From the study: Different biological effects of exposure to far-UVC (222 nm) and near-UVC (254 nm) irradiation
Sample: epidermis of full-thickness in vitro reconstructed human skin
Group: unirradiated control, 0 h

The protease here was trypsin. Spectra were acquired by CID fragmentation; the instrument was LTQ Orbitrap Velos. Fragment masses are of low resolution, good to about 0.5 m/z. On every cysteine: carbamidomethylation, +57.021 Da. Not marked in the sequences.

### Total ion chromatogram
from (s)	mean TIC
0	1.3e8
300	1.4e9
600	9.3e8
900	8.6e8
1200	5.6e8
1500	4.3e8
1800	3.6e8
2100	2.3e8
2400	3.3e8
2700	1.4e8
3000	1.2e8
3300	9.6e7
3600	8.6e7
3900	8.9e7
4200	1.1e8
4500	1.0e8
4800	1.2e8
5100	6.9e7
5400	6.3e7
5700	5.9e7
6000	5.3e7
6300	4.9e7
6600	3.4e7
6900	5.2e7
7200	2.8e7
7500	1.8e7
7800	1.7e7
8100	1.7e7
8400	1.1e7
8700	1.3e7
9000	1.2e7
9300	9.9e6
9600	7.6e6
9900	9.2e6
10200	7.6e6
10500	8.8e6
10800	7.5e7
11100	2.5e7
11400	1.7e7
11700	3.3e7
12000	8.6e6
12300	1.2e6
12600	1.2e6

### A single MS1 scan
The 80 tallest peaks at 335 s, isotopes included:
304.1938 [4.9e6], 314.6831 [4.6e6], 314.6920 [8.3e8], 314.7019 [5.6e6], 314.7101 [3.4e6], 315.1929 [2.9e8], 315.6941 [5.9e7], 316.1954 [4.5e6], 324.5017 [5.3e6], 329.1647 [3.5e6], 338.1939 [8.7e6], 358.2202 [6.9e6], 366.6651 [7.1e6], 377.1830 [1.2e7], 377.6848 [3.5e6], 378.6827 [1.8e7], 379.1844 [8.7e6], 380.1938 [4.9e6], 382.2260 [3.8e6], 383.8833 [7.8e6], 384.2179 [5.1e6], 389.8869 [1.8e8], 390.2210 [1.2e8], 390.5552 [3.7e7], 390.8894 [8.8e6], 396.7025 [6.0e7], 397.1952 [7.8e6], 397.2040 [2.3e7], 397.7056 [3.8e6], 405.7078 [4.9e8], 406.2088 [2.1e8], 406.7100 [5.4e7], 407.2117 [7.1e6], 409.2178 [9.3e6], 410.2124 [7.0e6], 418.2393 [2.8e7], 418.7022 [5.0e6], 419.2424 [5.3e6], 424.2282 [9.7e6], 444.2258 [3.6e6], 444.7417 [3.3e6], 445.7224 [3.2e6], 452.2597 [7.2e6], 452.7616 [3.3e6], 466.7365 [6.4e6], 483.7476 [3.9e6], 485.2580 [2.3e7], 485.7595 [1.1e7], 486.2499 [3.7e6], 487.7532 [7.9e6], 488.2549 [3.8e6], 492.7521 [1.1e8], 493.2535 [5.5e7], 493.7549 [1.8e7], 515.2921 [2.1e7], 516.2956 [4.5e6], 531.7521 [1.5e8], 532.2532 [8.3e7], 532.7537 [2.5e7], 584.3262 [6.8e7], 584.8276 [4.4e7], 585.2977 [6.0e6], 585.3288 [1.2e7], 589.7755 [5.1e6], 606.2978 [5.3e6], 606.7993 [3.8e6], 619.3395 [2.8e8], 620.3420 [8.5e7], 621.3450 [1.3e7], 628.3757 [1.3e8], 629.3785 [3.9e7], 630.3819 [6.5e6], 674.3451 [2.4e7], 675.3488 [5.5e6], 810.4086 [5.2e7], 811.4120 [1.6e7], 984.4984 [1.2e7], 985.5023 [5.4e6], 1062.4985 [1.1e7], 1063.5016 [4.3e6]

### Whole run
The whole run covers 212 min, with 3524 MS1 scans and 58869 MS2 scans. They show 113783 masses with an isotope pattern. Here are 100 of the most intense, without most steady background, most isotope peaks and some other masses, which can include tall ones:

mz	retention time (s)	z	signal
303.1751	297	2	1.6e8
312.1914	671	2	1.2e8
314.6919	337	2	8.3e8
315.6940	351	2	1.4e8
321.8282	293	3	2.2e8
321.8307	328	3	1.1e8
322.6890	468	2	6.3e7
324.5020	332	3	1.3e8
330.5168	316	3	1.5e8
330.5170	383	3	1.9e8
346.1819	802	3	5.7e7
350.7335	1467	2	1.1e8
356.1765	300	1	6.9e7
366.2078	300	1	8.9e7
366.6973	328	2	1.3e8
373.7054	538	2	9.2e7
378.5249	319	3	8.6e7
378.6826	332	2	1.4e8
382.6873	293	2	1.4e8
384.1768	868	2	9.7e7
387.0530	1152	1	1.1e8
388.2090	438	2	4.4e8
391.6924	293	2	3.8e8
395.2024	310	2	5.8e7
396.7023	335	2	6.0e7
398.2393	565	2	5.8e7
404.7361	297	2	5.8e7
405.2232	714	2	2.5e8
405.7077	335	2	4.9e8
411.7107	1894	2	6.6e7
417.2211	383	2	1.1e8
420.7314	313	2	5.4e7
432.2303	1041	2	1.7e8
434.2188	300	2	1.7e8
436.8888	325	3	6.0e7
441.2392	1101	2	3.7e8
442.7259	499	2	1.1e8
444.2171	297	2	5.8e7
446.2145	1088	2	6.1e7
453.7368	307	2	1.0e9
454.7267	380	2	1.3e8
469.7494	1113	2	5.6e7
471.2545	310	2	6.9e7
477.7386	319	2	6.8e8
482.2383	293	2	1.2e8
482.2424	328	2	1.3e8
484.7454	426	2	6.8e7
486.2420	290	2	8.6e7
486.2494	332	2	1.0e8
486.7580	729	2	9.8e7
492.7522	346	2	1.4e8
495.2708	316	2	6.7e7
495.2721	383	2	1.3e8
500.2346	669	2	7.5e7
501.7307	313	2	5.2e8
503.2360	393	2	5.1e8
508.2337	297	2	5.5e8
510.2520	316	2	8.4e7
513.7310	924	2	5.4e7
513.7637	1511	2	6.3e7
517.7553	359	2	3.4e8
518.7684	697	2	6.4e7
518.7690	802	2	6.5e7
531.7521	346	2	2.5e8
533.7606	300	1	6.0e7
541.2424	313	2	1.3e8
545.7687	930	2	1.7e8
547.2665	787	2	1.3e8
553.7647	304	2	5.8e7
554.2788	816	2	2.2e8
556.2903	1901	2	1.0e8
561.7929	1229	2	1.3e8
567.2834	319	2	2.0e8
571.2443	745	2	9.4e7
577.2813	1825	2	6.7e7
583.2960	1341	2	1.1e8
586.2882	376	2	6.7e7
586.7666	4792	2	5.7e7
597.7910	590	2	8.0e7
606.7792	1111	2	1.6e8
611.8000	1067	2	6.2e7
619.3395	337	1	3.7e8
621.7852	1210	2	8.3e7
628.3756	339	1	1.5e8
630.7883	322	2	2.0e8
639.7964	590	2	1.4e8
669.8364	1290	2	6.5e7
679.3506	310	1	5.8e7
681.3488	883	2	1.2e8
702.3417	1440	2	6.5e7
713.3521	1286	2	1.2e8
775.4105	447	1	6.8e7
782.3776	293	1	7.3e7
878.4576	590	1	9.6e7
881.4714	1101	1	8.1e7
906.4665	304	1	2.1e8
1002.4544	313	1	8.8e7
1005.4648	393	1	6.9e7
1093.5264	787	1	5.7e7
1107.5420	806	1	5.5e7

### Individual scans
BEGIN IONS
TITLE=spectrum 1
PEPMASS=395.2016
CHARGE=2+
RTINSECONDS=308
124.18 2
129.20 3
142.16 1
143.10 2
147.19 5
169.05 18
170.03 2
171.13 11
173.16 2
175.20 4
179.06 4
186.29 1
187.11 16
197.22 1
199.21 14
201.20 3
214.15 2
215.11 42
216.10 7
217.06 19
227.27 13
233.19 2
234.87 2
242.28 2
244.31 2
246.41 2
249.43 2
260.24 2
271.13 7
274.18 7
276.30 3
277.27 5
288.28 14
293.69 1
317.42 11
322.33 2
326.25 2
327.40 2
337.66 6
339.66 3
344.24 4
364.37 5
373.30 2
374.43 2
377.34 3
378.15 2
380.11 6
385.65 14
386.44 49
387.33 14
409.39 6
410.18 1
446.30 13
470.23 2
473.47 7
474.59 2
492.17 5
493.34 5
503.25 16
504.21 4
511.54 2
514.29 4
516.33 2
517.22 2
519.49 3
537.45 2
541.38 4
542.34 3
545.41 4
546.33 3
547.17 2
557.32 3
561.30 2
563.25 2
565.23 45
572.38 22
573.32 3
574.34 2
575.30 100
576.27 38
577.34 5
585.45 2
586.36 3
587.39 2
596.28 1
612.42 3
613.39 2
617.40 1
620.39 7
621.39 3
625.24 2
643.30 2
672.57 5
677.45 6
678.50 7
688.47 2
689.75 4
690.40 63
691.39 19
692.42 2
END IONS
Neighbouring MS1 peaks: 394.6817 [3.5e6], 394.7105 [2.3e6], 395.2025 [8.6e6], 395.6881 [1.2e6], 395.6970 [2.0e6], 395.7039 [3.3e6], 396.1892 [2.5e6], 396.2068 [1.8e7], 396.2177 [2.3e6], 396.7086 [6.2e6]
Likeliest peptide: VDEEGLK
Posterior probability: 0.99
Protein: Protein S100-A2 (S100A2, P29034)
Ions assigned: y1 at 147.19, y3 at 317.42, y4 at 446.30, y5 at 575.30, y5^2 at 288.28, y6 at 690.40, b2 at 215.11, b3 at 344.24, b6 at 643.30, y5-18 at 557.32, a2 at 187.11, prec-18^2 at 386.44, y5+i at 576.27, y6+i at 691.39

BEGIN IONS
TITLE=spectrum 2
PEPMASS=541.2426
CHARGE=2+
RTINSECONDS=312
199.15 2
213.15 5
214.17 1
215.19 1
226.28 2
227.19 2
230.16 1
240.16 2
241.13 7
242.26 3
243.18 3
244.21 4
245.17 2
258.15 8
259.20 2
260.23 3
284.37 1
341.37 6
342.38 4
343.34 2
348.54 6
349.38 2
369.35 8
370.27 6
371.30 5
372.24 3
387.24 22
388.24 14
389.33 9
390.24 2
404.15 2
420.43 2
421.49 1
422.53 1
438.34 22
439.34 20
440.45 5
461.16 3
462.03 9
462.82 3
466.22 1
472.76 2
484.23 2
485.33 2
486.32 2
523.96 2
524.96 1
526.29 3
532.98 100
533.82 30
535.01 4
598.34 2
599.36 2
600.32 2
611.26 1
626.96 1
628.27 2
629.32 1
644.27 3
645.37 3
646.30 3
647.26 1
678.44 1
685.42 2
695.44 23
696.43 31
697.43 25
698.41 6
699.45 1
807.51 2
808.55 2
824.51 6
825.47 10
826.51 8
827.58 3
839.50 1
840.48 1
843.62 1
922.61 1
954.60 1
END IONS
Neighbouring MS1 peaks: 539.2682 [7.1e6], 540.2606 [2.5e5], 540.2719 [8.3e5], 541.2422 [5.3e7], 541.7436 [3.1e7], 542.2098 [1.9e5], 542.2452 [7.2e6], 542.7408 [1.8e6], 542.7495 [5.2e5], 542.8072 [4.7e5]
Likeliest peptide: CPEPCPPPK
Posterior probability: 0.99
Protein: Small proline-rich protein 2A (SPRR2A, P35326) (or a close relative)
Ions assigned: y2 at 244.21, y3 at 341.37, y4 at 438.34, y5 at 598.34, y6 at 695.44, y7 at 824.51, b2 at 258.15, b3 at 387.24, b4 at 484.23, b5 at 644.27, y7-17 at 807.51

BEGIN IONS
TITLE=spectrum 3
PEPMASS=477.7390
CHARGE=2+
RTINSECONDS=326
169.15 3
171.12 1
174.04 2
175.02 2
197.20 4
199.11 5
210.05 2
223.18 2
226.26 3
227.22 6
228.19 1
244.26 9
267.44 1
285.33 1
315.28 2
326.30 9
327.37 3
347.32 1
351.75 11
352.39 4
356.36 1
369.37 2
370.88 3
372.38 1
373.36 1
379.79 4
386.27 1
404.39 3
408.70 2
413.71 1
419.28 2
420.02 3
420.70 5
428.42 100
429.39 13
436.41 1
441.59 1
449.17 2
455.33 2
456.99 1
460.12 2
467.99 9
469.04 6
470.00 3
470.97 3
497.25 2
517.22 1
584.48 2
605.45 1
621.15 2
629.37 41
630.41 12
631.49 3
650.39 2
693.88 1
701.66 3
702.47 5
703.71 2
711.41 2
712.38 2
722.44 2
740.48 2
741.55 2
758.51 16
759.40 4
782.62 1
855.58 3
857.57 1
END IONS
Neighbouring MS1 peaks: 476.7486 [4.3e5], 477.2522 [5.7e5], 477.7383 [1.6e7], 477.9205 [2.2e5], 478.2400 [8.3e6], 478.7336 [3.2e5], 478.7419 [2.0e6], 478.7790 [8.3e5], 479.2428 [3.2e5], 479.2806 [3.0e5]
Likeliest peptide: VPEPCQPK
Posterior probability: 0.95
Protein: Cornifin-A (SPRR1A, P35321) (or a close relative)
Ions assigned: y2 at 244.26, y5 at 629.37, y6 at 758.51, y6^2 at 379.79, y7 at 855.58, y7^2 at 428.42, b2 at 197.20, b3 at 326.30, b6 at 711.41, y2-18 at 226.26, y2-17 at 227.22, a2 at 169.15, y5+i at 630.41, y6+i at 759.40

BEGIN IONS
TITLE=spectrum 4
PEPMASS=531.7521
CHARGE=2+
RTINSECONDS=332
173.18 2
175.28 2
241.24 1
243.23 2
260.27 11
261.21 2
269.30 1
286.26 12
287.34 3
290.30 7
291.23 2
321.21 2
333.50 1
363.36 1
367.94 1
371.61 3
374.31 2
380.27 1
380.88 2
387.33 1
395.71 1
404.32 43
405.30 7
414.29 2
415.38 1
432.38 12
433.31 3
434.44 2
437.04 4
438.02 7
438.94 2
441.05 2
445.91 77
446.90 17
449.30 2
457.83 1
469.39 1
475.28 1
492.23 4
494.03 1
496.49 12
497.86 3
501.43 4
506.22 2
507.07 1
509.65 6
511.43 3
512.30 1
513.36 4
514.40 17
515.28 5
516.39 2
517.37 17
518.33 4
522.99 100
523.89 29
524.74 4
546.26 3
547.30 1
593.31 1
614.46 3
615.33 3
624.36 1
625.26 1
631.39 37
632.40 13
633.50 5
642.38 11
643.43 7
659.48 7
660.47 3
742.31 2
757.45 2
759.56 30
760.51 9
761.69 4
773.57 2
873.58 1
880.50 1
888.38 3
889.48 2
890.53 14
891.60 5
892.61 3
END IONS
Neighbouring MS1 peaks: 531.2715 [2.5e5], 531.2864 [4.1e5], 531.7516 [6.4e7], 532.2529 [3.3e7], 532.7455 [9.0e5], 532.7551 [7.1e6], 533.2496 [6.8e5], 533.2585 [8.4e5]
Likeliest peptide: ATMQNLNDR
Posterior probability: 0.99
Protein: Keratin, type I cytoskeletal 17 (KRT17, Q04695) (or a close relative)
Ions assigned: y2 at 290.30, y3 at 404.32, y4 at 517.37, y5 at 631.39, y6 at 759.56, y7 at 890.53, y7^2 at 445.91, y8^2 at 496.49, b2 at 173.18, b4 at 432.38, b5 at 546.26, b6 at 659.48, b8 at 888.38, y5-17 at 614.46, b3-18 at 286.26, b6-17 at 642.38, prec-18^2 at 522.99, y3+i at 405.30, b4+i at 433.31, b5+i at 547.30, y5+i at 632.40, b6+i at 660.47, y6+i at 760.51, y7+i at 891.60

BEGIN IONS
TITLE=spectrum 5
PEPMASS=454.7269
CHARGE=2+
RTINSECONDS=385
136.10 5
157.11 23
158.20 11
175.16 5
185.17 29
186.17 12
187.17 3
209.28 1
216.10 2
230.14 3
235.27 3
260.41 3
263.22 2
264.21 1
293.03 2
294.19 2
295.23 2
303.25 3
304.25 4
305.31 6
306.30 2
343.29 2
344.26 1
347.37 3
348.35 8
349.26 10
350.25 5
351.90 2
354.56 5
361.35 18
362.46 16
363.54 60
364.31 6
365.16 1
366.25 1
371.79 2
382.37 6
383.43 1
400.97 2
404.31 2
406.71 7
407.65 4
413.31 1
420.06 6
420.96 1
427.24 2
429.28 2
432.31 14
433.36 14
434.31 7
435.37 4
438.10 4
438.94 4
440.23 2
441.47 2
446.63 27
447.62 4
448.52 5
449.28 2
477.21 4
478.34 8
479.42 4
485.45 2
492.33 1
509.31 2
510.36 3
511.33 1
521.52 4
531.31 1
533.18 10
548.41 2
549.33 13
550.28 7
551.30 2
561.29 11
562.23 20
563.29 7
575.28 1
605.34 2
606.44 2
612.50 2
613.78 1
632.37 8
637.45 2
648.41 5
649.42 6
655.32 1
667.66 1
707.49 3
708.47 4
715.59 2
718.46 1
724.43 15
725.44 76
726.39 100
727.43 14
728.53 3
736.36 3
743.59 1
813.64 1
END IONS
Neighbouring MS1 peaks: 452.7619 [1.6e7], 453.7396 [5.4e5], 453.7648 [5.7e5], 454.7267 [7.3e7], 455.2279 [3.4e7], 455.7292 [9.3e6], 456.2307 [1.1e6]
Likeliest peptide: ALYEAGER
Posterior probability: 0.99
Protein: Annexin A1 (ANXA1, P04083)
Ions assigned: y1 at 175.16, y2 at 304.25, y3 at 361.35, y4 at 432.31, y5 at 561.29, y6 at 724.43, b2 at 185.17, b3 at 348.35, b4 at 477.21, b6 at 605.34, a2 or y1-18 at 157.11, prec-17^2 at 446.63, Y immonium at 136.10

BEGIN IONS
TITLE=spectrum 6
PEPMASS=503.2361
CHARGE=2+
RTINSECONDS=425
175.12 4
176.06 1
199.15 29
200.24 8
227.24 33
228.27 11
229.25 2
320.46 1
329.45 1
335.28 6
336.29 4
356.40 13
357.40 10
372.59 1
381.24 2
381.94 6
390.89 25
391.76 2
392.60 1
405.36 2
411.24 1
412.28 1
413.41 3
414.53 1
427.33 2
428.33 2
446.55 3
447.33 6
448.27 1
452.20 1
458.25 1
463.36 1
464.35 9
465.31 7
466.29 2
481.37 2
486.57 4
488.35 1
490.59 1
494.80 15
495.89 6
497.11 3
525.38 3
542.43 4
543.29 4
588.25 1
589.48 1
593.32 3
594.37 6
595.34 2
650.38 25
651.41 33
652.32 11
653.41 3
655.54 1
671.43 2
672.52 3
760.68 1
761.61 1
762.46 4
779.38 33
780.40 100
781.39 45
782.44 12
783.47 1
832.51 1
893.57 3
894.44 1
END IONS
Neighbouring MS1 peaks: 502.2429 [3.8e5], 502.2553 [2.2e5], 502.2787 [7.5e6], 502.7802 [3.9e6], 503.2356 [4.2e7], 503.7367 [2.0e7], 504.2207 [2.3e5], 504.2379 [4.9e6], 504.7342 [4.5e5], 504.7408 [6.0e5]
Likeliest peptide: LLEGEECR
Posterior probability: 0.99
Protein: Keratin, type II cytoskeletal 6A (KRT6A, P02538) (or a close relative)
Ions assigned: y1 at 175.12, y2 at 335.28, y3 at 464.35, y4 at 593.32, y5 at 650.38, y6 at 779.38, b2 at 227.24, b3 at 356.40, b4 at 413.41, b5 at 542.43, y6-17 at 762.46, b5-17 at 525.38, a2 at 199.15, b4+i at 414.53

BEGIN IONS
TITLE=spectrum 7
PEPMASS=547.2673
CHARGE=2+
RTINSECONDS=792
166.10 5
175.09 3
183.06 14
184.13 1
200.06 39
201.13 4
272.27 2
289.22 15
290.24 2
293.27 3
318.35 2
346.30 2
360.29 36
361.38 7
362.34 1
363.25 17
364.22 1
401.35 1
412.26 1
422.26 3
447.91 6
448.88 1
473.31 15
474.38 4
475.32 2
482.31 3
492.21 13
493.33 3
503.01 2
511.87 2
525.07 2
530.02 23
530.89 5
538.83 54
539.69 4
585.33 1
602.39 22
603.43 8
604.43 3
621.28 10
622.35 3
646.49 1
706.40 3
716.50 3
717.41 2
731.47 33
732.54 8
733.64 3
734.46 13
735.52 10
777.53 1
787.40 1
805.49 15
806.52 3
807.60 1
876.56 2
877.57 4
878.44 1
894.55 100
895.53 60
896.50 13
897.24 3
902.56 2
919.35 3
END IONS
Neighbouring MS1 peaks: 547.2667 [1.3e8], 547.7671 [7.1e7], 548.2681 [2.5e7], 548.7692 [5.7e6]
Likeliest peptide: AQYEEIANR
Posterior probability: 0.99
Protein: Keratin, type II cytoskeletal 5 (KRT5, P13647) (or a close relative)
Ions assigned: y1 at 175.09, y2 at 289.22, y3 at 360.29, y4 at 473.31, y5 at 602.39, y6 at 731.47, y7 at 894.55, y7^2 at 447.91, y8^2 at 511.87, b2 at 200.06, b3 at 363.25, b4 at 492.21, b5 at 621.28, b6 at 734.46, b7 at 805.49, b8 at 919.35, y2-17 at 272.27, y7-17 at 877.57, b2-17 at 183.06, b6-18 at 716.50, b7-18 at 787.40, b8-17 at 902.56, a6 at 706.40, y3+i at 361.38, b3+i at 364.22, b4+i at 493.33, y5+i at 603.43, b5+i at 622.35, y6+i at 732.54, b7+i at 806.52, y7-17+i at 878.44, y7+i at 895.53

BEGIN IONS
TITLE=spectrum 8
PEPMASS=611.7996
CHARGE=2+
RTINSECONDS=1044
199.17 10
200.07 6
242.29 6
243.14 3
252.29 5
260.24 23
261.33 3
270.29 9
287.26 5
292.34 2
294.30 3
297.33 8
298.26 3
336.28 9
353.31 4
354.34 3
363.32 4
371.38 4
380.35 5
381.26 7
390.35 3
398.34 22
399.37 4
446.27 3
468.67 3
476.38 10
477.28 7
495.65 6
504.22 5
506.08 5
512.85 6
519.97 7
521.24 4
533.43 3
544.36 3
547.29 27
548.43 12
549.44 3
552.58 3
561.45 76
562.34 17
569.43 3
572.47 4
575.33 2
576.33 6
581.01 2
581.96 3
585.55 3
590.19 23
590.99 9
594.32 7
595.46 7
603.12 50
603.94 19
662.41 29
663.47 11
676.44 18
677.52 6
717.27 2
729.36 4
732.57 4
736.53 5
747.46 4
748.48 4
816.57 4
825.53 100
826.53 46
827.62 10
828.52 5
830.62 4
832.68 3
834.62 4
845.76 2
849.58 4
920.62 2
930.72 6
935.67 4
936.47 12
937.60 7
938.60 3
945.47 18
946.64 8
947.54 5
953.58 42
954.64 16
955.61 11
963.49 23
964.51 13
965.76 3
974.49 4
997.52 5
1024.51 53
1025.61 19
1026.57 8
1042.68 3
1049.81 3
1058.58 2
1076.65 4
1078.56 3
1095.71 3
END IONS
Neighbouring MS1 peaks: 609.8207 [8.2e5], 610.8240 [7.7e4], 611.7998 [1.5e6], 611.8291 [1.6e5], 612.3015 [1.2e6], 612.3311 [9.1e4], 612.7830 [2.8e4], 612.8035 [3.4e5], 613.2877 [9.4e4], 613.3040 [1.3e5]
Likeliest peptide: TPAQYDASELK
Posterior probability: 0.99
Protein: Annexin A2 (ANXA2, P07355) (or a close relative)
Ions assigned: y2 at 260.24, y4 at 476.38, y5 at 547.29, y6 at 662.41, y7 at 825.53, y8 at 953.58, y9 at 1024.51, b2 at 199.17, b3 at 270.29, b4 at 398.34, b6 at 676.44, b7 at 747.46, b9 at 963.49, b10 at 1076.65, y3-18 at 371.38, y8-17 at 936.47, b3-18 at 252.29, b4-18 at 380.35, b4-17 at 381.26, b5-17 at 544.36, b7-18 at 729.36, b9-18 at 945.47, b10-18 at 1058.58, b5 or y10^2 at 561.45, prec-18^2 at 603.12, b4+i at 399.37, y5+i at 548.43, y6+i at 663.47, b6+i at 677.52, y7+i at 826.53, y8-17+i at 937.60, b9-18+i at 946.64, y8+i at 954.64, b9+i at 964.51, y9+i at 1025.61

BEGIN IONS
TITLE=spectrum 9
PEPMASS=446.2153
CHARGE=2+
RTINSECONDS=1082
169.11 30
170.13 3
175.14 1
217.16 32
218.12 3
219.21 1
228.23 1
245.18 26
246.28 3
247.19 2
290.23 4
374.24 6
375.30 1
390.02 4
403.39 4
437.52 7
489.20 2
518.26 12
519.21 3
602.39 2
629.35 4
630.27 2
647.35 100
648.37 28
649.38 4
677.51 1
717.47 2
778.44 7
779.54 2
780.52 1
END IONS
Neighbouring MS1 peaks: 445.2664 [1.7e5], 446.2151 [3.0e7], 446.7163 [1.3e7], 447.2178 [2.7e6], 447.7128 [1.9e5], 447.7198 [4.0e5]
Likeliest peptide: LMEDLDR
Posterior probability: 0.99
Protein: Protein S100-A6 (S100A6, P06703)
Ions assigned: y1 at 175.14, y2 at 290.23, y3 at 403.39, y4 at 518.26, y5 at 647.35, y6 at 778.44, y6^2 at 390.02, b2 at 245.18, b3 at 374.24, b5 at 602.39, b6 at 717.47, y5-18 at 629.35, a2 at 217.16, prec-18^2 at 437.52, b3+i at 375.30, y4+i at 519.21, y5+i at 648.37, y6+i at 779.54

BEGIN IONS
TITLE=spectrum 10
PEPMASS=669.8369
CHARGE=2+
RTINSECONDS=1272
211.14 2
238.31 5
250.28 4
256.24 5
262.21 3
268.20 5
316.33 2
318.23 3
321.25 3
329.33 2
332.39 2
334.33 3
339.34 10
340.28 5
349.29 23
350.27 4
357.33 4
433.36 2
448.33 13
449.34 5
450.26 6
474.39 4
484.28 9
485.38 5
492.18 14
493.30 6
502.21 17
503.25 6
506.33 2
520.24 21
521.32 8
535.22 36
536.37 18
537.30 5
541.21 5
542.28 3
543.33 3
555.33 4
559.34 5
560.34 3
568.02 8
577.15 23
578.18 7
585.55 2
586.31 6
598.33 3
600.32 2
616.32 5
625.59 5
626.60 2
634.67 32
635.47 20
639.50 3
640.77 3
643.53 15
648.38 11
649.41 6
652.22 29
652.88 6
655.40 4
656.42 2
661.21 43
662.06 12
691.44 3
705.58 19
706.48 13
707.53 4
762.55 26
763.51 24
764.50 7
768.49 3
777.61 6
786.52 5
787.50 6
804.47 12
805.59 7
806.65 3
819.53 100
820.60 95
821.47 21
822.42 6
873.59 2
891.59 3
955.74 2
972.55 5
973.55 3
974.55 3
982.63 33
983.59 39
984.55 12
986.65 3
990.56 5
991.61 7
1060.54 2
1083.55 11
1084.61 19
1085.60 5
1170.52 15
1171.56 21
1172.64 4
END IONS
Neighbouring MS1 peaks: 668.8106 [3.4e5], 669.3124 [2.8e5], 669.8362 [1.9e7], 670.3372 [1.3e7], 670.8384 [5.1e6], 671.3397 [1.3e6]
Likeliest peptide: APSTYGGGLSVSSR
Posterior probability: 0.99
Protein: Keratin, type I cytoskeletal 16 (KRT16, P08779) (or a close relative)
Ions assigned: y2 at 262.21, y3 at 349.29, y4 at 448.33, y5 at 535.22, y6 at 648.38, y7 at 705.58, y8 at 762.55, y9 at 819.53, y10 at 982.63, y11 at 1083.55, y12 at 1170.52, y13^2 at 634.67, b3 at 256.24, b4 at 357.33, b5 at 520.24, b8 at 691.44, b9 at 804.47, b10 at 891.59, b11 at 990.56, b3-18 at 238.31, b4-18 at 339.34, b5-18 at 502.21, b6-18 at 559.34, b7-18 at 616.32, b9-18 at 786.52, b10-18 at 873.59, b11-18 at 972.55, a4 at 329.33, y10^2 or a5 at 492.18, b6 or y12-18^2 at 577.15, prec-18^2 at 661.21, y3+i at 350.27, y4+i at 449.34, b5-18+i at 503.25, b5+i at 521.32, y6+i at 649.41, b9+i at 805.59, b11-18+i at 973.55

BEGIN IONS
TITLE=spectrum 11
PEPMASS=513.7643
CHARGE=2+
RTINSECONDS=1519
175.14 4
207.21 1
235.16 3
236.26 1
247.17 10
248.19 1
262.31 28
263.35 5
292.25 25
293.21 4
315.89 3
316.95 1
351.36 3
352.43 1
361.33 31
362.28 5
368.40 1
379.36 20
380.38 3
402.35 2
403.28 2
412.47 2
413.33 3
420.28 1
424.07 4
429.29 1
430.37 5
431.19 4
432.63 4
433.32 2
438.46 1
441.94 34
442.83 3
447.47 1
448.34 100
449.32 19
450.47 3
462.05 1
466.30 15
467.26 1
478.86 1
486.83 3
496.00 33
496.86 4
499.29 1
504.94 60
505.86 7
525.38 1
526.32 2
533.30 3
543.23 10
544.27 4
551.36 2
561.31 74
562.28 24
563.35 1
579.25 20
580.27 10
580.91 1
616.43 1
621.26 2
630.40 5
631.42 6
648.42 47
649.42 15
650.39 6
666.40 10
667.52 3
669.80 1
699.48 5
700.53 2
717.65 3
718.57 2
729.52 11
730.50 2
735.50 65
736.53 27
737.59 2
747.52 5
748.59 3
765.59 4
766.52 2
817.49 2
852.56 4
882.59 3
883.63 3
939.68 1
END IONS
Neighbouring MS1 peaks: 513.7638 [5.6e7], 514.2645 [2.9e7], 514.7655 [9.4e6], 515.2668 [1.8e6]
Likeliest peptide: SGFSSISVSR
Posterior probability: 0.99
Protein: Keratin, type II cytoskeletal 6B (KRT6B, P04259) (or a close relative)
Ions assigned: y1 at 175.14, y2 at 262.31, y3 at 361.33, y4 at 448.34, y6 at 648.42, y7 at 735.50, y8 at 882.59, y8^2 at 441.94, b3 at 292.25, b4 at 379.36, b5 at 466.30, b6 at 579.25, b7 at 666.40, b8 at 765.59, b9 at 852.56, y4-18 at 430.37, y6-18 at 630.40, y6-17 at 631.42, b8-18 at 747.52, a6 at 551.36, y5 or b6-18 at 561.31, prec-18^2 at 504.94, y3+i at 362.28, b4+i at 380.38, y4+i at 449.32, b5+i at 467.26, b6+i at 580.27, y6+i at 649.42, b7+i at 667.52, y7+i at 736.53, b8-18+i at 748.59, b8+i at 766.52

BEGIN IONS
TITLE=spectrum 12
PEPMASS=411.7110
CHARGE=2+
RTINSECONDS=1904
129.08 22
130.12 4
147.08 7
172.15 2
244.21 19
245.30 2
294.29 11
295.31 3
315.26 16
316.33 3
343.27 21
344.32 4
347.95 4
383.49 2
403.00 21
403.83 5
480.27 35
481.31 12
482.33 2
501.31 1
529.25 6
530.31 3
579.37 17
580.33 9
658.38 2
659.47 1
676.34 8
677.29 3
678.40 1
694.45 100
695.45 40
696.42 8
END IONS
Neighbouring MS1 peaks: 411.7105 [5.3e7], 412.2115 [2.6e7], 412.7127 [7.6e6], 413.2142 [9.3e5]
Likeliest peptide: GADVWFK
Posterior probability: 0.99
Protein: Protein S100-A8 (S100A8, P05109)
Ions assigned: y1 at 147.08, y2 at 294.29, y3 at 480.27, y4 at 579.37, y5 at 694.45, y5^2 at 347.95, b2 at 129.08, b3 at 244.21, b4 at 343.27, b5 at 529.25, a4 at 315.26, prec-18^2 at 403.00, y3+i at 481.31, b5+i at 530.31, y5+i at 695.45

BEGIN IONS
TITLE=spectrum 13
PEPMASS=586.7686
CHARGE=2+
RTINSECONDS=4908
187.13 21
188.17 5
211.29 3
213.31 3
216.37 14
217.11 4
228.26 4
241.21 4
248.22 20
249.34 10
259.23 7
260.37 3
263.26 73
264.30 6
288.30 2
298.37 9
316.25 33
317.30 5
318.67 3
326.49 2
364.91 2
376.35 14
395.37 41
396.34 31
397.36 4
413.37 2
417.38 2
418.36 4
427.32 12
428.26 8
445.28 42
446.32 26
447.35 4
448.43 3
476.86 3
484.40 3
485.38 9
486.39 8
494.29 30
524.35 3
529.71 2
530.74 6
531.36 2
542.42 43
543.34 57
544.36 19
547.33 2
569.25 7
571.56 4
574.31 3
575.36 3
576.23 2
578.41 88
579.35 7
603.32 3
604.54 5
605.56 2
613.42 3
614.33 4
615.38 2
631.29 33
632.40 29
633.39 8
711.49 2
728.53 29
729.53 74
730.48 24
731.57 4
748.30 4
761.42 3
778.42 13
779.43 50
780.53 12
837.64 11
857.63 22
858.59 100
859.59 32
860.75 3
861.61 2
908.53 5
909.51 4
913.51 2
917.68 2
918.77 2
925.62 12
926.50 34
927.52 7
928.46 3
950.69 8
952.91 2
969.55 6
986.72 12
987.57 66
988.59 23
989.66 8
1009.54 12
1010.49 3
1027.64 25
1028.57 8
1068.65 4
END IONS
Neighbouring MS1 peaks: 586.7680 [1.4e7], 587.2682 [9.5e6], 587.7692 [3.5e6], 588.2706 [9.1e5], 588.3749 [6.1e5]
Likeliest peptide: DAEEWFFTK
Posterior probability: 0.99
Protein: Keratin, type I cytoskeletal 14 (KRT14, P02533) (or a close relative)
Ions assigned: y2 at 248.22, y3 at 395.37, y4 at 542.42, y5 at 728.53, y6 at 857.63, y7 at 986.72, b2 at 187.13, b3 at 316.25, b4 at 445.28, b5 at 631.29, b6 at 778.42, b7 at 925.62, y4-18 at 524.35, y5-17 at 711.49, y7-17 at 969.55, b4-18 at 427.32, b5-18 at 613.42, a3 at 288.30, a5 at 603.32

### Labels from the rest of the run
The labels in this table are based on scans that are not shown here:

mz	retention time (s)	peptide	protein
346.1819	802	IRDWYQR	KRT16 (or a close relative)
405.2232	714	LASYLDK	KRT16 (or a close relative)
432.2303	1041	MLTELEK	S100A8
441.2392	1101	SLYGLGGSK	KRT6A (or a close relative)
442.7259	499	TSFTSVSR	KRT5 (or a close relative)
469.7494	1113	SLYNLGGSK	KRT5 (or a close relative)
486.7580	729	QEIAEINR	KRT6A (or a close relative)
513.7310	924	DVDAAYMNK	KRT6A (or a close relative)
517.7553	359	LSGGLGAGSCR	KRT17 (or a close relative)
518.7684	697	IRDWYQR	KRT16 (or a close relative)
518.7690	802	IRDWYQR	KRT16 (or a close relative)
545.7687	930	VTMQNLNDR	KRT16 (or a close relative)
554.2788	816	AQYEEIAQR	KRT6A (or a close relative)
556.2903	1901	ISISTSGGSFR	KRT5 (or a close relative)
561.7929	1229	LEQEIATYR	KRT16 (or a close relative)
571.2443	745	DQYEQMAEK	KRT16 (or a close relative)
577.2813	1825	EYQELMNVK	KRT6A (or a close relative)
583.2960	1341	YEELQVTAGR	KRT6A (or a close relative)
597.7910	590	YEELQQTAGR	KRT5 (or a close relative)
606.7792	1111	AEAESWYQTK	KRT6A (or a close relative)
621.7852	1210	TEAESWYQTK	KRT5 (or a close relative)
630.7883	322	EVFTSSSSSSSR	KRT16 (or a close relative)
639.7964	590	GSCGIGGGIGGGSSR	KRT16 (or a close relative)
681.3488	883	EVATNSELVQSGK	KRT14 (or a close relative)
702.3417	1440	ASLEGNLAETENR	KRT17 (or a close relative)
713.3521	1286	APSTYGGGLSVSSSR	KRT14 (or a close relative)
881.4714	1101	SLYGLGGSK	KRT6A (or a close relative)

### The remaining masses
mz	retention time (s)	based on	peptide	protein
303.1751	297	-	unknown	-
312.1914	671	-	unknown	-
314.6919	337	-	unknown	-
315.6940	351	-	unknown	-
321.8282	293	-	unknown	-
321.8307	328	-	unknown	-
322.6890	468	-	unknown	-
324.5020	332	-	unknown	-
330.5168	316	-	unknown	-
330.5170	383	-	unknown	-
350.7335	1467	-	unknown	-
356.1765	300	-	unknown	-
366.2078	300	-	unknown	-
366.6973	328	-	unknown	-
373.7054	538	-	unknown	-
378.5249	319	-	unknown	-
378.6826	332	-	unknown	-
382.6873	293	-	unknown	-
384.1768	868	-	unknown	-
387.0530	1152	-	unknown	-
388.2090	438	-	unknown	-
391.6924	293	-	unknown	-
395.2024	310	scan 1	VDEEGLK	S100A2
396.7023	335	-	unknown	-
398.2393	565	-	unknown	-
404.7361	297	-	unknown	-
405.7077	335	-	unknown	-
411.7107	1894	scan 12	GADVWFK	S100A8
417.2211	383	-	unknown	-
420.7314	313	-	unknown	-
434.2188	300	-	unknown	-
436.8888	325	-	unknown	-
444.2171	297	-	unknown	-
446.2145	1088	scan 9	LMEDLDR	S100A6
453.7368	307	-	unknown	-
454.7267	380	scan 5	ALYEAGER	ANXA1
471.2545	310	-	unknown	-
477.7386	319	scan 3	VPEPCQPK	SPRR1A (or a close relative)
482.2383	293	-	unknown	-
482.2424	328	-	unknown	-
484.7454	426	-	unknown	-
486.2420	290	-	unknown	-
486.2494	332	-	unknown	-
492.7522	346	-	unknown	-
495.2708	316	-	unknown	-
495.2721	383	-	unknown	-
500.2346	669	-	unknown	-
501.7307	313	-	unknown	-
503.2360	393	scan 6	LLEGEECR	KRT6A (or a close relative)
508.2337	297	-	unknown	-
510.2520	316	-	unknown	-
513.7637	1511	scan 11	SGFSSISVSR	KRT6B (or a close relative)
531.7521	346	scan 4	ATMQNLNDR	KRT17 (or a close relative)
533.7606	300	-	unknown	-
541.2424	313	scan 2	CPEPCPPPK	SPRR2A (or a close relative)
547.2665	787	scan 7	AQYEEIANR	KRT5 (or a close relative)
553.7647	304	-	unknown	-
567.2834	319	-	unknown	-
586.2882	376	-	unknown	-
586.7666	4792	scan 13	DAEEWFFTK	KRT14 (or a close relative)
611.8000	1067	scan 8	TPAQYDASELK	ANXA2 (or a close relative)
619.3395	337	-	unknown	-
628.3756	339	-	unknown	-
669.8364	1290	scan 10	APSTYGGGLSVSSR	KRT16 (or a close relative)
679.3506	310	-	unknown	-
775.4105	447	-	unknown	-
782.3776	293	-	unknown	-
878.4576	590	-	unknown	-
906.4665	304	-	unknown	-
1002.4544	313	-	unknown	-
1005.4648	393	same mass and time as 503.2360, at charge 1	LLEGEECR	KRT6A (or a close relative)
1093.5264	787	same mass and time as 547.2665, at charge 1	AQYEEIANR	KRT5 (or a close relative)
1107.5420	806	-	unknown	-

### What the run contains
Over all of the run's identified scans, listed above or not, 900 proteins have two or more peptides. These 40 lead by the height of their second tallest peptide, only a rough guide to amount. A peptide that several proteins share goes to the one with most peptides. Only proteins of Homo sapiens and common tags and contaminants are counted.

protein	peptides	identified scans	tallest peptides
Keratin, type II cytoskeletal 6A (KRT6A, P02538)	41	926	5.1e8 3.7e8 2.3e8
Keratin, type I cytoskeletal 17 (KRT17, Q04695)	21	652	3.4e8 2.5e8 6.5e7
Keratin, type I cytoskeletal 16 (KRT16, P08779)	45	714	2.5e8 2.0e8 1.7e8
Keratin, type I cytoskeletal 14 (KRT14, P02533)	25	682	2.6e8 1.4e8 1.2e8
Keratin, type II cytoskeletal 5 (KRT5, P13647)	23	171	1.3e8 1.1e8 1.0e8
Protein S100-A8 (S100A8, P05109)	6	28	1.7e8 6.6e7 5.7e7
Annexin A2 (ANXA2, P07355)	23	84	6.2e7 5.0e7 2.9e7
Protein S100-A6 (S100A6, P06703)	5	7	6.1e7 4.0e7 2.2e7
Actin, cytoplasmic 2 (ACTG1, P63261)	20	123	8.6e7 3.9e7 2.2e7
Keratin, type II cytoskeletal 6B (KRT6B, P04259)	4	56	6.3e7 3.8e7 1.3e7
Protein S100-A11 (S100A11, P31949)	9	30	3.2e7 3.1e7 4.8e6
Annexin A1 (ANXA1, P04083)	21	133	1.3e8 3.0e7 1.8e7
Cornifin-A (SPRR1A, P35321)	4	14	6.8e8 2.8e7 7.5e6
Protein S100-A9 (S100A9, P06702)	11	115	3.3e7 2.7e7 1.3e7
Small proline-rich protein 2A (SPRR2A, P35326)	4	10	1.3e8 1.8e7 1.9e6
Desmoplakin (DSP, P15924)	96	197	3.2e7 1.5e7 8.5e6
Keratin, type I cytoskeletal 10 (KRT10, P13645)	20	91	3.6e7 1.5e7 1.4e7
Heat shock protein beta-1 (HSPB1, P04792)	16	59	3.7e7 1.3e7 1.3e7
Keratin, type I cytoskeletal 13 (KRT13, P13646)	16	37	1.5e7 1.2e7 1.2e7
14-3-3 protein zeta/delta (YWHAZ, P63104)	10	19	1.4e7 1.2e7 2.5e6
Neuroblast differentiation-associated protein AHNAK (AHNAK, Q09666)	113	164	1.2e7 1.1e7 7.5e6
Protein S100-A2 (S100A2, P29034)	2	3	5.8e7 1.0e7
Elongation factor 1-alpha 1 (EEF1A1, P68104) (or a close relative)	15	21	2.0e7 9.7e6 1.1e6
Filamin-B (FLNB, O75369)	65	117	9.8e6 8.6e6 7.4e6
14-3-3 protein sigma (SFN, P31947)	13	47	3.9e7 7.4e6 7.0e6
Protein S100-A7 (S100A7, P31151)	8	20	1.2e7 7.3e6 3.2e6
Tubulin beta-4B chain (TUBB4B, P68371)	21	62	7.8e6 7.2e6 3.1e6
Protein S100-P (S100P, P25815)	4	13	8.4e6 6.1e6 7.3e4
Elafin (PI3, P19957)	3	6	1.3e7 5.9e6 4.5e5
Involucrin (IVL, P07476)	18	47	7.6e6 5.7e6 4.2e6
Pyruvate kinase PKM (PKM, P14618)	25	53	6.3e6 5.6e6 5.3e6
Protein S100-A14 (S100A14, Q9HCY8)	6	18	9.3e6 5.1e6 2.9e6
Tubulin alpha-1B chain (TUBA1B, P68363) (or a close relative)	15	48	6.2e6 4.7e6 3.6e6
Serpin B5 (SERPINB5, P36952)	20	48	6.1e6 4.5e6 3.1e6
Plectin (PLEC, Q15149)	99	136	6.7e6 4.2e6 2.2e6
Myosin-9 (MYH9, P35579)	52	106	6.6e6 4.2e6 3.9e6
Keratin, type II cytoskeletal 1 (KRT1, P04264)	17	52	5.5e6 4.1e6 3.6e6
Junction plakoglobin (JUP, P14923)	25	50	6.4e6 4.1e6 4.0e6
Trypsin (P00761, Sus scrofa), a common contaminant	4	5	1.4e7 3.9e6 7.3e5
L-lactate dehydrogenase A chain (LDHA, P00338)	16	39	4.4e6 3.6e6 3.0e6

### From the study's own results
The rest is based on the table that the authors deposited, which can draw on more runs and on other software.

Title: Protein content of the epidermis from unirradiated in vitro reconstructed human skin [1-309 of 1859]

Full-thickness human skin was reconstructed in vitro from keratinocytes on a dermal equivalent. The epidermis was then mechanically peeled off and digested for label-free proteomics. These samples are the untreated (unirradiated) controls from a study comparing far-UVC (222 nm) and conventional germicidal near-UVC (254 nm) light, collected at 0, 24 and 48 hours.

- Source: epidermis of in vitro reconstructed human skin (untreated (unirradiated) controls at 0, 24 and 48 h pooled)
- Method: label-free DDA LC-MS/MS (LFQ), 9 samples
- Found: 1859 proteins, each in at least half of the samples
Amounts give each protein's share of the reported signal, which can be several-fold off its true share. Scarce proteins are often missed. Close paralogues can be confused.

rank	gene name	protein	share (%)
1	KRT6A	Keratin, type II cytoskeletal 6A	22
2	KRT16	Keratin, type I cytoskeletal 16	14
3	KRT17	Keratin, type I cytoskeletal 17	9.6
4	KRT5	Keratin, type II cytoskeletal 5	7.7
5	SPRR1A	Cornifin-A	4
6	KRT14	Keratin, type I cytoskeletal 14	2.4
7	ACTG1	Actin, cytoplasmic 2	2.1
8	DSP	Desmoplakin	2
9	S100A8	Protein S100-A8	1.8
10	S100A9	Protein S100-A9	1.7
11	ANXA2/ANXA2P2	Annexin A2	1.7
12	IVL	Involucrin	1.6
13	HSPB1	Heat shock protein beta-1	1.4
14	ANXA1	Annexin A1	1.3
15	KRT13	Keratin, type I cytoskeletal 13	1.3
16	KRT6B	Keratin, type II cytoskeletal 6B	0.97
17	KRT10	Keratin, type I cytoskeletal 10	0.96
18	SFN	14-3-3 protein sigma	0.91
19	SPRR2D/SPRR2B	Small proline-rich protein 2D	0.81
20	S100A11	Protein S100-A11	0.75
21	YWHAZ	14-3-3 protein zeta/delta	0.55
22	S100A6	Protein S100-A6	0.52
23	AHNAK	Neuroblast differentiation-associated protein AHNAK	0.46
24	KRT7	Keratin, type II cytoskeletal 7	0.44
25	FLNB	Filamin-B	0.43
26	MYH9	Myosin-9	0.42
27	PLEC	Plectin	0.39
28	KRT19	Keratin, type I cytoskeletal 19	0.39
29	JUP	Junction plakoglobin	0.34
30	PPL	Periplakin	0.33
31	EEF1A1P5/EEF1A1	Putative elongation factor 1-alpha-like 3	0.32
32	PKM	Pyruvate kinase PKM	0.3
33	GAPDH	Glyceraldehyde-3-phosphate dehydrogenase	0.28
34	TUBB4B	Tubulin beta-4B chain	0.25
35	S100A7	Protein S100-A7	0.25
36	LDHA	L-lactate dehydrogenase A chain	0.25
37	EVPL	Envoplakin	0.23
38	PKP1	Plakophilin-1	0.22
39	TUBA1C	Tubulin alpha-1C chain	0.22
40	LGALS7	Galectin-7	0.2
41	HSP90AB1	Heat shock protein HSP 90-beta	0.2
42	KRT1	Keratin, type II cytoskeletal 1	0.19
43	LMNA	Prelamin-A/C	0.19
44	FABP5	Fatty acid-binding protein 5	0.19
45	ACTN4	Alpha-actinin-4	0.17
46	S100A14	Protein S100-A14	0.17
47	SERPINB3	Serpin B3	0.16
48	SERPINB5	Serpin B5	0.16
49	EEF2	Elongation factor 2	0.16
50	KRT15	Keratin, type I cytoskeletal 15	0.15
51	H2BC13/H2BC14/H2BC15/…	Histone H2B type 1-L	0.15
52	S100A2	Protein S100-A2	0.15
53	VIM	Vimentin	0.15
54	GSTP1	Glutathione S-transferase P	0.15
55	ENO1	Alpha-enolase	0.14
56	RPS3A	Small ribosomal subunit protein eS1	0.13
57	HSPA8	Heat shock cognate 71 kDa protein	0.13
58	SCEL	Sciellin	0.13
59	PYGB	Glycogen phosphorylase, brain form	0.13
60	CLTC	Clathrin heavy chain 1	0.13
61	KRT4	Keratin, type II cytoskeletal 4	0.12
62	H4C1	Histone H4	0.12
63	ALDOA	Fructose-bisphosphate aldolase A	0.12
64	FASN	Fatty acid synthase	0.11
65	H2AC20/H2AC18	Histone H2A type 2-C	0.11
66	A2ML1	Alpha-2-macroglobulin-like protein 1	0.11
67	SLC25A5	ADP/ATP translocase 2	0.1
68	HERC1	Probable E3 ubiquitin-protein ligase HERC1	0.096
69	VCP	Transitional endoplasmic reticulum ATPase	0.095
70	YWHAQ	14-3-3 protein theta	0.091
71	ALDH1A3	Retinaldehyde dehydrogenase 3	0.089
72	ACLY	ATP-citrate synthase	0.087
73	PRDX1	Peroxiredoxin-1	0.087
74	DSG3	Desmoglein-3	0.085
75	H3C15	Histone H3.2	0.084
76	GSN	Gelsolin	0.083
77	PPIA	Peptidyl-prolyl cis-trans isomerase A	0.083
78	SPRR1B	Cornifin-B	0.083
79	S100P	Protein S100-P	0.083
80	ACTA1/ACTC1/ACTG2/…	Actin, alpha skeletal muscle	0.081
81	HSPA5	Endoplasmic reticulum chaperone BiP	0.081
82	MYL6	Myosin light polypeptide 6	0.076
83	HSP90AA1	Heat shock protein HSP 90-alpha	0.073
84	IQGAP1	Ras GTPase-activating-like protein IQGAP1	0.072
85	P4HB	Protein disulfide-isomerase	0.07
86	RPL4	Large ribosomal subunit protein uL4	0.069
87	LGALS1	Galectin-1	0.069
88	FLNA	Filamin-A	0.068
89	SPRR3	Small proline-rich protein 3	0.067
90	YWHAB	14-3-3 protein beta/alpha	0.066
91	MSN	Moesin	0.064
92	YWHAE	14-3-3 protein epsilon	0.063
93	ATP5F1A	ATP synthase F(1) complex subunit alpha, mitochondrial	0.061
94	KTN1	Kinectin	0.061
95	ATP5F1B	ATP synthase F(1) complex subunit beta, mitochondrial	0.059
96	PI3	Elafin	0.057
97	TRIM29	Tripartite motif-containing protein 29	0.056
98	S100A16	Protein S100-A16	0.055
99	HSPA1B/HSPA1A	Heat shock 70 kDa protein 1B	0.054
100	PDIA3	Protein disulfide-isomerase A3	0.054
101	CFL1	Cofilin-1	0.053
102	CAP1	Adenylyl cyclase-associated protein 1	0.053
103	H1-0	Histone H1.0	0.052
104	TXN	Thioredoxin	0.052
105	HSPD1	60 kDa heat shock protein, mitochondrial	0.051
106	SERPINB1	Leukocyte elastase inhibitor	0.05
107	MYL12A/MYL12B/MYL9	Myosin regulatory light chain 12A	0.048
108	EPPK1	Epiplakin	0.048
109	PGAM1	Phosphoglycerate mutase 1	0.048
110	HSPA6/HSPA7	Heat shock 70 kDa protein 6	0.046
111	S100A10	Protein S100-A10	0.046
112	RPS18	Small ribosomal subunit protein uS13	0.046
113	EIF4A1	Eukaryotic initiation factor 4A-I	0.045
114	PGK1	Phosphoglycerate kinase 1	0.044
115	HSP90B1	Endoplasmin	0.043
116	TPI1	Triosephosphate isomerase	0.043
117	HNRNPA2B1	Heterogeneous nuclear ribonucleoproteins A2/B1	0.042
118	RPS2	Small ribosomal subunit protein uS5	0.042
119	RNH1	Ribonuclease inhibitor	0.042
120	TPM3	Tropomyosin alpha-3 chain	0.042
121	PLS3	Plastin-3	0.042
122	RAB10	Ras-related protein Rab-10	0.042
123	KRT18	Keratin, type I cytoskeletal 18	0.041
124	CTTN	Src substrate cortactin	0.041
125	ACTN1	Alpha-actinin-1	0.04
126	KRT8	Keratin, type II cytoskeletal 8	0.04
127	ACTB	Actin, cytoplasmic 1	0.04
128	TUBB	Tubulin beta chain	0.04
129	VDAC2	Non-selective voltage-gated ion channel VDAC2	0.039
130	RPL7	Large ribosomal subunit protein uL30	0.039
131	RPL6	Large ribosomal subunit protein eL6	0.039
132	ACTR3	Actin-related protein 3	0.039
133	TAGLN2	Transgelin-2	0.039
134	TUBA4A	Tubulin alpha-4A chain	0.039
135	CKAP4	Cytoskeleton-associated protein 4	0.038
136	RPS4X	Small ribosomal subunit protein eS4, X isoform	0.037
137	RPS27A	Ubiquitin-ribosomal protein eS31 fusion protein	0.037
138	DYNC1H1	Cytoplasmic dynein 1 heavy chain 1	0.037
139	RPSA	Small ribosomal subunit protein uS2	0.037
140	RPS3	Small ribosomal subunit protein uS3	0.036
141	KIF5B	Kinesin-1 heavy chain	0.036
142	TPM4	Tropomyosin alpha-4 chain	0.036
143	RPL10	Large ribosomal subunit protein uL16	0.035
144	LCN2	Neutrophil gelatinase-associated lipocalin	0.035
145	SERPINB2	Plasminogen activator inhibitor 2	0.034
146	DYNLL1	Dynein light chain 1, cytoplasmic	0.034
147	BCAP31	B-cell receptor-associated protein 31	0.034
148	CSTB	Cystatin-B	0.034
149	RPS8	Small ribosomal subunit protein eS8	0.034
150	CALML5	Calmodulin-like protein 5	0.034
151	PKP3	Plakophilin-3	0.033
152	MDH2	Malate dehydrogenase, mitochondrial	0.033
153	RPL3	Large ribosomal subunit protein uL3	0.033
154	YWHAG	14-3-3 protein gamma	0.033
155	EEF1G	Elongation factor 1-gamma	0.032
156	CLTB	Clathrin light chain B	0.031
157	NAMPT	Nicotinamide phosphoribosyltransferase	0.031
158	SLPI	Antileukoproteinase	0.03
159	ATP2A2	Sarcoplasmic/endoplasmic reticulum calcium ATPase 2	0.03
160	POF1B	Protein POF1B	0.03
161	MAP4	Microtubule-associated protein 4	0.03
162	MVP	Major vault protein	0.03
163	PDCD6IP	Programmed cell death 6-interacting protein	0.03
164	TGM1	Protein-glutamine gamma-glutamyltransferase K	0.03
165	RAB11B	Ras-related protein Rab-11B	0.03
166	RHCG	Ammonium transporter Rh type C	0.029
167	PCBP1	Poly(rC)-binding protein 1	0.029
168	PFN1	Profilin-1	0.029
169	ZNF185	Zinc finger protein 185	0.029
170	SPTAN1	Spectrin alpha chain, non-erythrocytic 1	0.028
171	LGALS3	Galectin-3	0.028
172	RACK1	Small ribosomal subunit protein RACK1	0.028
173	ANXA3	Annexin A3	0.028
174	RPLP0	Large ribosomal subunit protein uL10	0.027
175	AHNAK2	Protein AHNAK2	0.027
176	RPL13	Large ribosomal subunit protein eL13	0.027
177	HNRNPU	Heterogeneous nuclear ribonucleoprotein U	0.027
178	VDAC1	Non-selective voltage-gated ion channel VDAC1	0.026
179	EZR	Ezrin	0.026
180	RPS9	Small ribosomal subunit protein uS4	0.026
181	RPL7A	Large ribosomal subunit protein eL8	0.025
182	CANX	Calnexin	0.025
183	CCT7	T-complex protein 1 subunit eta	0.025
184	RPS27	Small ribosomal subunit protein eS27	0.025
185	NPEPPS	Puromycin-sensitive aminopeptidase	0.025
186	RPL31	Large ribosomal subunit protein eL31	0.024
187	GLUL	Glutamine synthetase	0.024
188	ERO1A	ERO1-like protein alpha	0.024
189	SH3BGRL3	SH3 domain-binding glutamic acid-rich-like protein 3	0.024
190	RPS16	Small ribosomal subunit protein uS9	0.024
191	H1-4	Histone H1.4	0.024
192	CD59	CD59 glycoprotein	0.024
193	SQOR	Sulfide:quinone oxidoreductase, mitochondrial	0.023
194	CAPN1	Calpain-1 catalytic subunit	0.023
195	BARGIN/SH3BP1	Bargin	0.023
196	CTNNA1	Catenin alpha-1	0.023
197	HNRNPK	Heterogeneous nuclear ribonucleoprotein K	0.023
198	RAB1A	Ras-related protein Rab-1A	0.023
199	ACTR2	Actin-related protein 2	0.023
200	PRPF8	Pre-mRNA-processing-splicing factor 8	0.022
201	NCCRP1	F-box only protein 50	0.022
202	DDX3X	ATP-dependent RNA helicase DDX3X	0.022
203	SLC25A3	Solute carrier family 25 member 3	0.022
204	ANXA5	Annexin A5	0.022
205	WDR1	WD repeat-containing protein 1	0.021
206	AHCY	Adenosylhomocysteinase	0.021
207	CALM3/CALM2/CALM1	Calmodulin-3	0.021
208	CAST	Calpastatin	0.02
209	HADHB	Trifunctional enzyme subunit beta, mitochondrial	0.02
210	PGD	6-phosphogluconate dehydrogenase, decarboxylating	0.02
211	TACSTD2	Tumor-associated calcium signal transducer 2	0.02
212	RPL18	Large ribosomal subunit protein eL18	0.02
213	DSC2	Desmocollin-2	0.019
214	CCT3	T-complex protein 1 subunit gamma	0.019
215	RTN4	Reticulon-4	0.019
216	CAPZB	F-actin-capping protein subunit beta	0.019
217	ANXA11	Annexin A11	0.019
218	RPL10A	Large ribosomal subunit protein uL1	0.019
219	CLIC1	Chloride intracellular channel protein 1	0.019
220	RPL19	Large ribosomal subunit protein eL19	0.019
221	GDI2	Rab GDP dissociation inhibitor beta	0.018
222	RPLP2	Large ribosomal subunit protein P2	0.018
223	TSPO	Translocator protein	0.018
224	RPS15A	Small ribosomal subunit protein uS8	0.018
225	KRT78	Keratin, type II cytoskeletal 78	0.018
226	RPS19	Small ribosomal subunit protein eS19	0.018
227	RPL8	Large ribosomal subunit protein uL2	0.017
228	FN1	Fibronectin	0.017
229	PPP2R1A	Serine/threonine-protein phosphatase 2A 65 kDa regulatory subunit A alpha isoform	0.017
230	RPL11	Large ribosomal subunit protein uL5	0.017
231	RPL23	Large ribosomal subunit protein uL14	0.017
232	GLTP	Glycolipid transfer protein	0.017
233	ATP1A1	Sodium/potassium-transporting ATPase subunit alpha-1	0.017
234	ARF1/ARF3	ADP-ribosylation factor 1	0.017
235	RPL29	Large ribosomal subunit protein eL29	0.017
236	RPS14	Small ribosomal subunit protein uS11	0.016
237	CCT8	T-complex protein 1 subunit theta	0.016
238	RPL36	Large ribosomal subunit protein eL36	0.016
239	KPNB1	Importin subunit beta-1	0.016
240	CCT5	T-complex protein 1 subunit epsilon	0.016
241	RPL34	Large ribosomal subunit protein eL34	0.015
242	DSTN	Destrin	0.015
243	UBA1	Ubiquitin-like modifier-activating enzyme 1	0.015
244	RPL12	Large ribosomal subunit protein uL11	0.015
245	HADHA	Trifunctional enzyme subunit alpha, mitochondrial	0.015
246	RPS26	Small ribosomal subunit protein eS26	0.015
247	LDHB	L-lactate dehydrogenase B chain	0.015
248	CMPK1	UMP-CMP kinase	0.015
249	TUBA1B	Tubulin alpha-1B chain	0.015
250	KRT80	Keratin, type II cytoskeletal 80	0.015
251	MACF1	Microtubule-actin cross-linking factor 1, isoforms 1/2/3/4/5	0.015
252	TUBB6	Tubulin beta-6 chain	0.015
253	RAB6A	Ras-related protein Rab-6A	0.015
254	RPS25	Small ribosomal subunit protein eS25	0.015
255	ANXA4	Annexin A4	0.015
256	CS	Citrate synthase, mitochondrial	0.015
257	PYGL	Glycogen phosphorylase, liver form	0.015
258	SPTBN1	Spectrin beta chain, non-erythrocytic 1	0.014
259	CAPZA1	F-actin-capping protein subunit alpha-1	0.014
260	HK1	Hexokinase-1	0.014
261	RPL14	Large ribosomal subunit protein eL14	0.014
262	RRBP1	Ribosome-binding protein 1	0.014
263	PABPC1	Polyadenylate-binding protein 1	0.014
264	TNKS1BP1	182 kDa tankyrase-1-binding protein	0.014
265	CTSD	Cathepsin D	0.014
266	EIF5A/EIF5AL1	Eukaryotic translation initiation factor 5A-1	0.014
267	LTA4H	Leukotriene A-4 hydrolase	0.014
268	IL1RN	Interleukin-1 receptor antagonist protein	0.014
269	TMED10	Transmembrane emp24 domain-containing protein 10	0.014
270	CRABP2	Cellular retinoic acid-binding protein 2	0.013
271	RPN1	Dolichyl-diphosphooligosaccharide--protein glycosyltransferase subunit 1	0.013
272	DSG1	Desmoglein-1	0.013
273	HNRNPM	Heterogeneous nuclear ribonucleoprotein M	0.013
274	RASAL1	RasGAP-activating-like protein 1	0.013
275	NPM1	Nucleophosmin	0.013
276	CAPG	Macrophage-capping protein	0.013
277	LAD1	Ladinin-1	0.013
278	RPS11	Small ribosomal subunit protein uS17	0.013
279	PRDX2	Peroxiredoxin-2	0.013
280	VCL	Vinculin	0.013
281	GARS1	Glycine--tRNA ligase	0.013
282	FSCN1	Fascin	0.013
283	RAN	GTP-binding nuclear protein Ran	0.013
284	ARPC3	Actin-related protein 2/3 complex subunit 3	0.013
285	EEF1D	Elongation factor 1-delta	0.013
286	HNRNPA0	Heterogeneous nuclear ribonucleoprotein A0	0.013
287	MACROH2A1	Core histone macro-H2A.1	0.013
288	RPS7	Small ribosomal subunit protein eS7	0.012
289	RPL24	Large ribosomal subunit protein eL24	0.012
290	PLIN3	Perilipin-3	0.012
291	NDRG1	Protein NDRG1	0.012
292	SERPINB13	Serpin B13	0.012
293	AKR1B1	Aldo-keto reductase family 1 member B1	0.012
294	RPL23A	Large ribosomal subunit protein uL23	0.012
295	RPS6	Small ribosomal subunit protein eS6	0.012
296	IDH1	Isocitrate dehydrogenase [NADP] cytoplasmic	0.012
297	CTNNB1	Catenin beta-1	0.012
298	PPIB	Peptidyl-prolyl cis-trans isomerase B	0.012
299	ARPC2	Actin-related protein 2/3 complex subunit 2	0.012
300	HSPA9	Stress-70 protein, mitochondrial	0.012
301	TKT	Transketolase	0.012
302	CYB5R1	NADH-cytochrome b5 reductase 1	0.012
303	RPL27A	Large ribosomal subunit protein uL15	0.012
304	TUBB2A/TUBB2B	Tubulin beta-2A chain	0.012
305	ACSL1	Long-chain-fatty-acid--CoA ligase 1	0.012
306	PHB2	Prohibitin-2	0.012
307	RPS29	Small ribosomal subunit protein uS14	0.012
308	HNRNPC	Heterogeneous nuclear ribonucleoproteins C1/C2	0.012
309	CCT4	T-complex protein 1 subunit delta	0.012

Keratins of basal and activated keratinocytes (KRT6A, KRT16, KRT17, KRT5, KRT14) lead the list. Cornified-envelope precursors such as cornifin-A, involucrin, envoplakin and periplakin follow, along with the S100A8/S100A9 pair. The differentiation keratins KRT1 and KRT10 rank well below the leading keratins, and the simple-epithelial keratins KRT7 and KRT19 are detected, a pattern typical of cultured skin equivalents rather than native adult epidermis.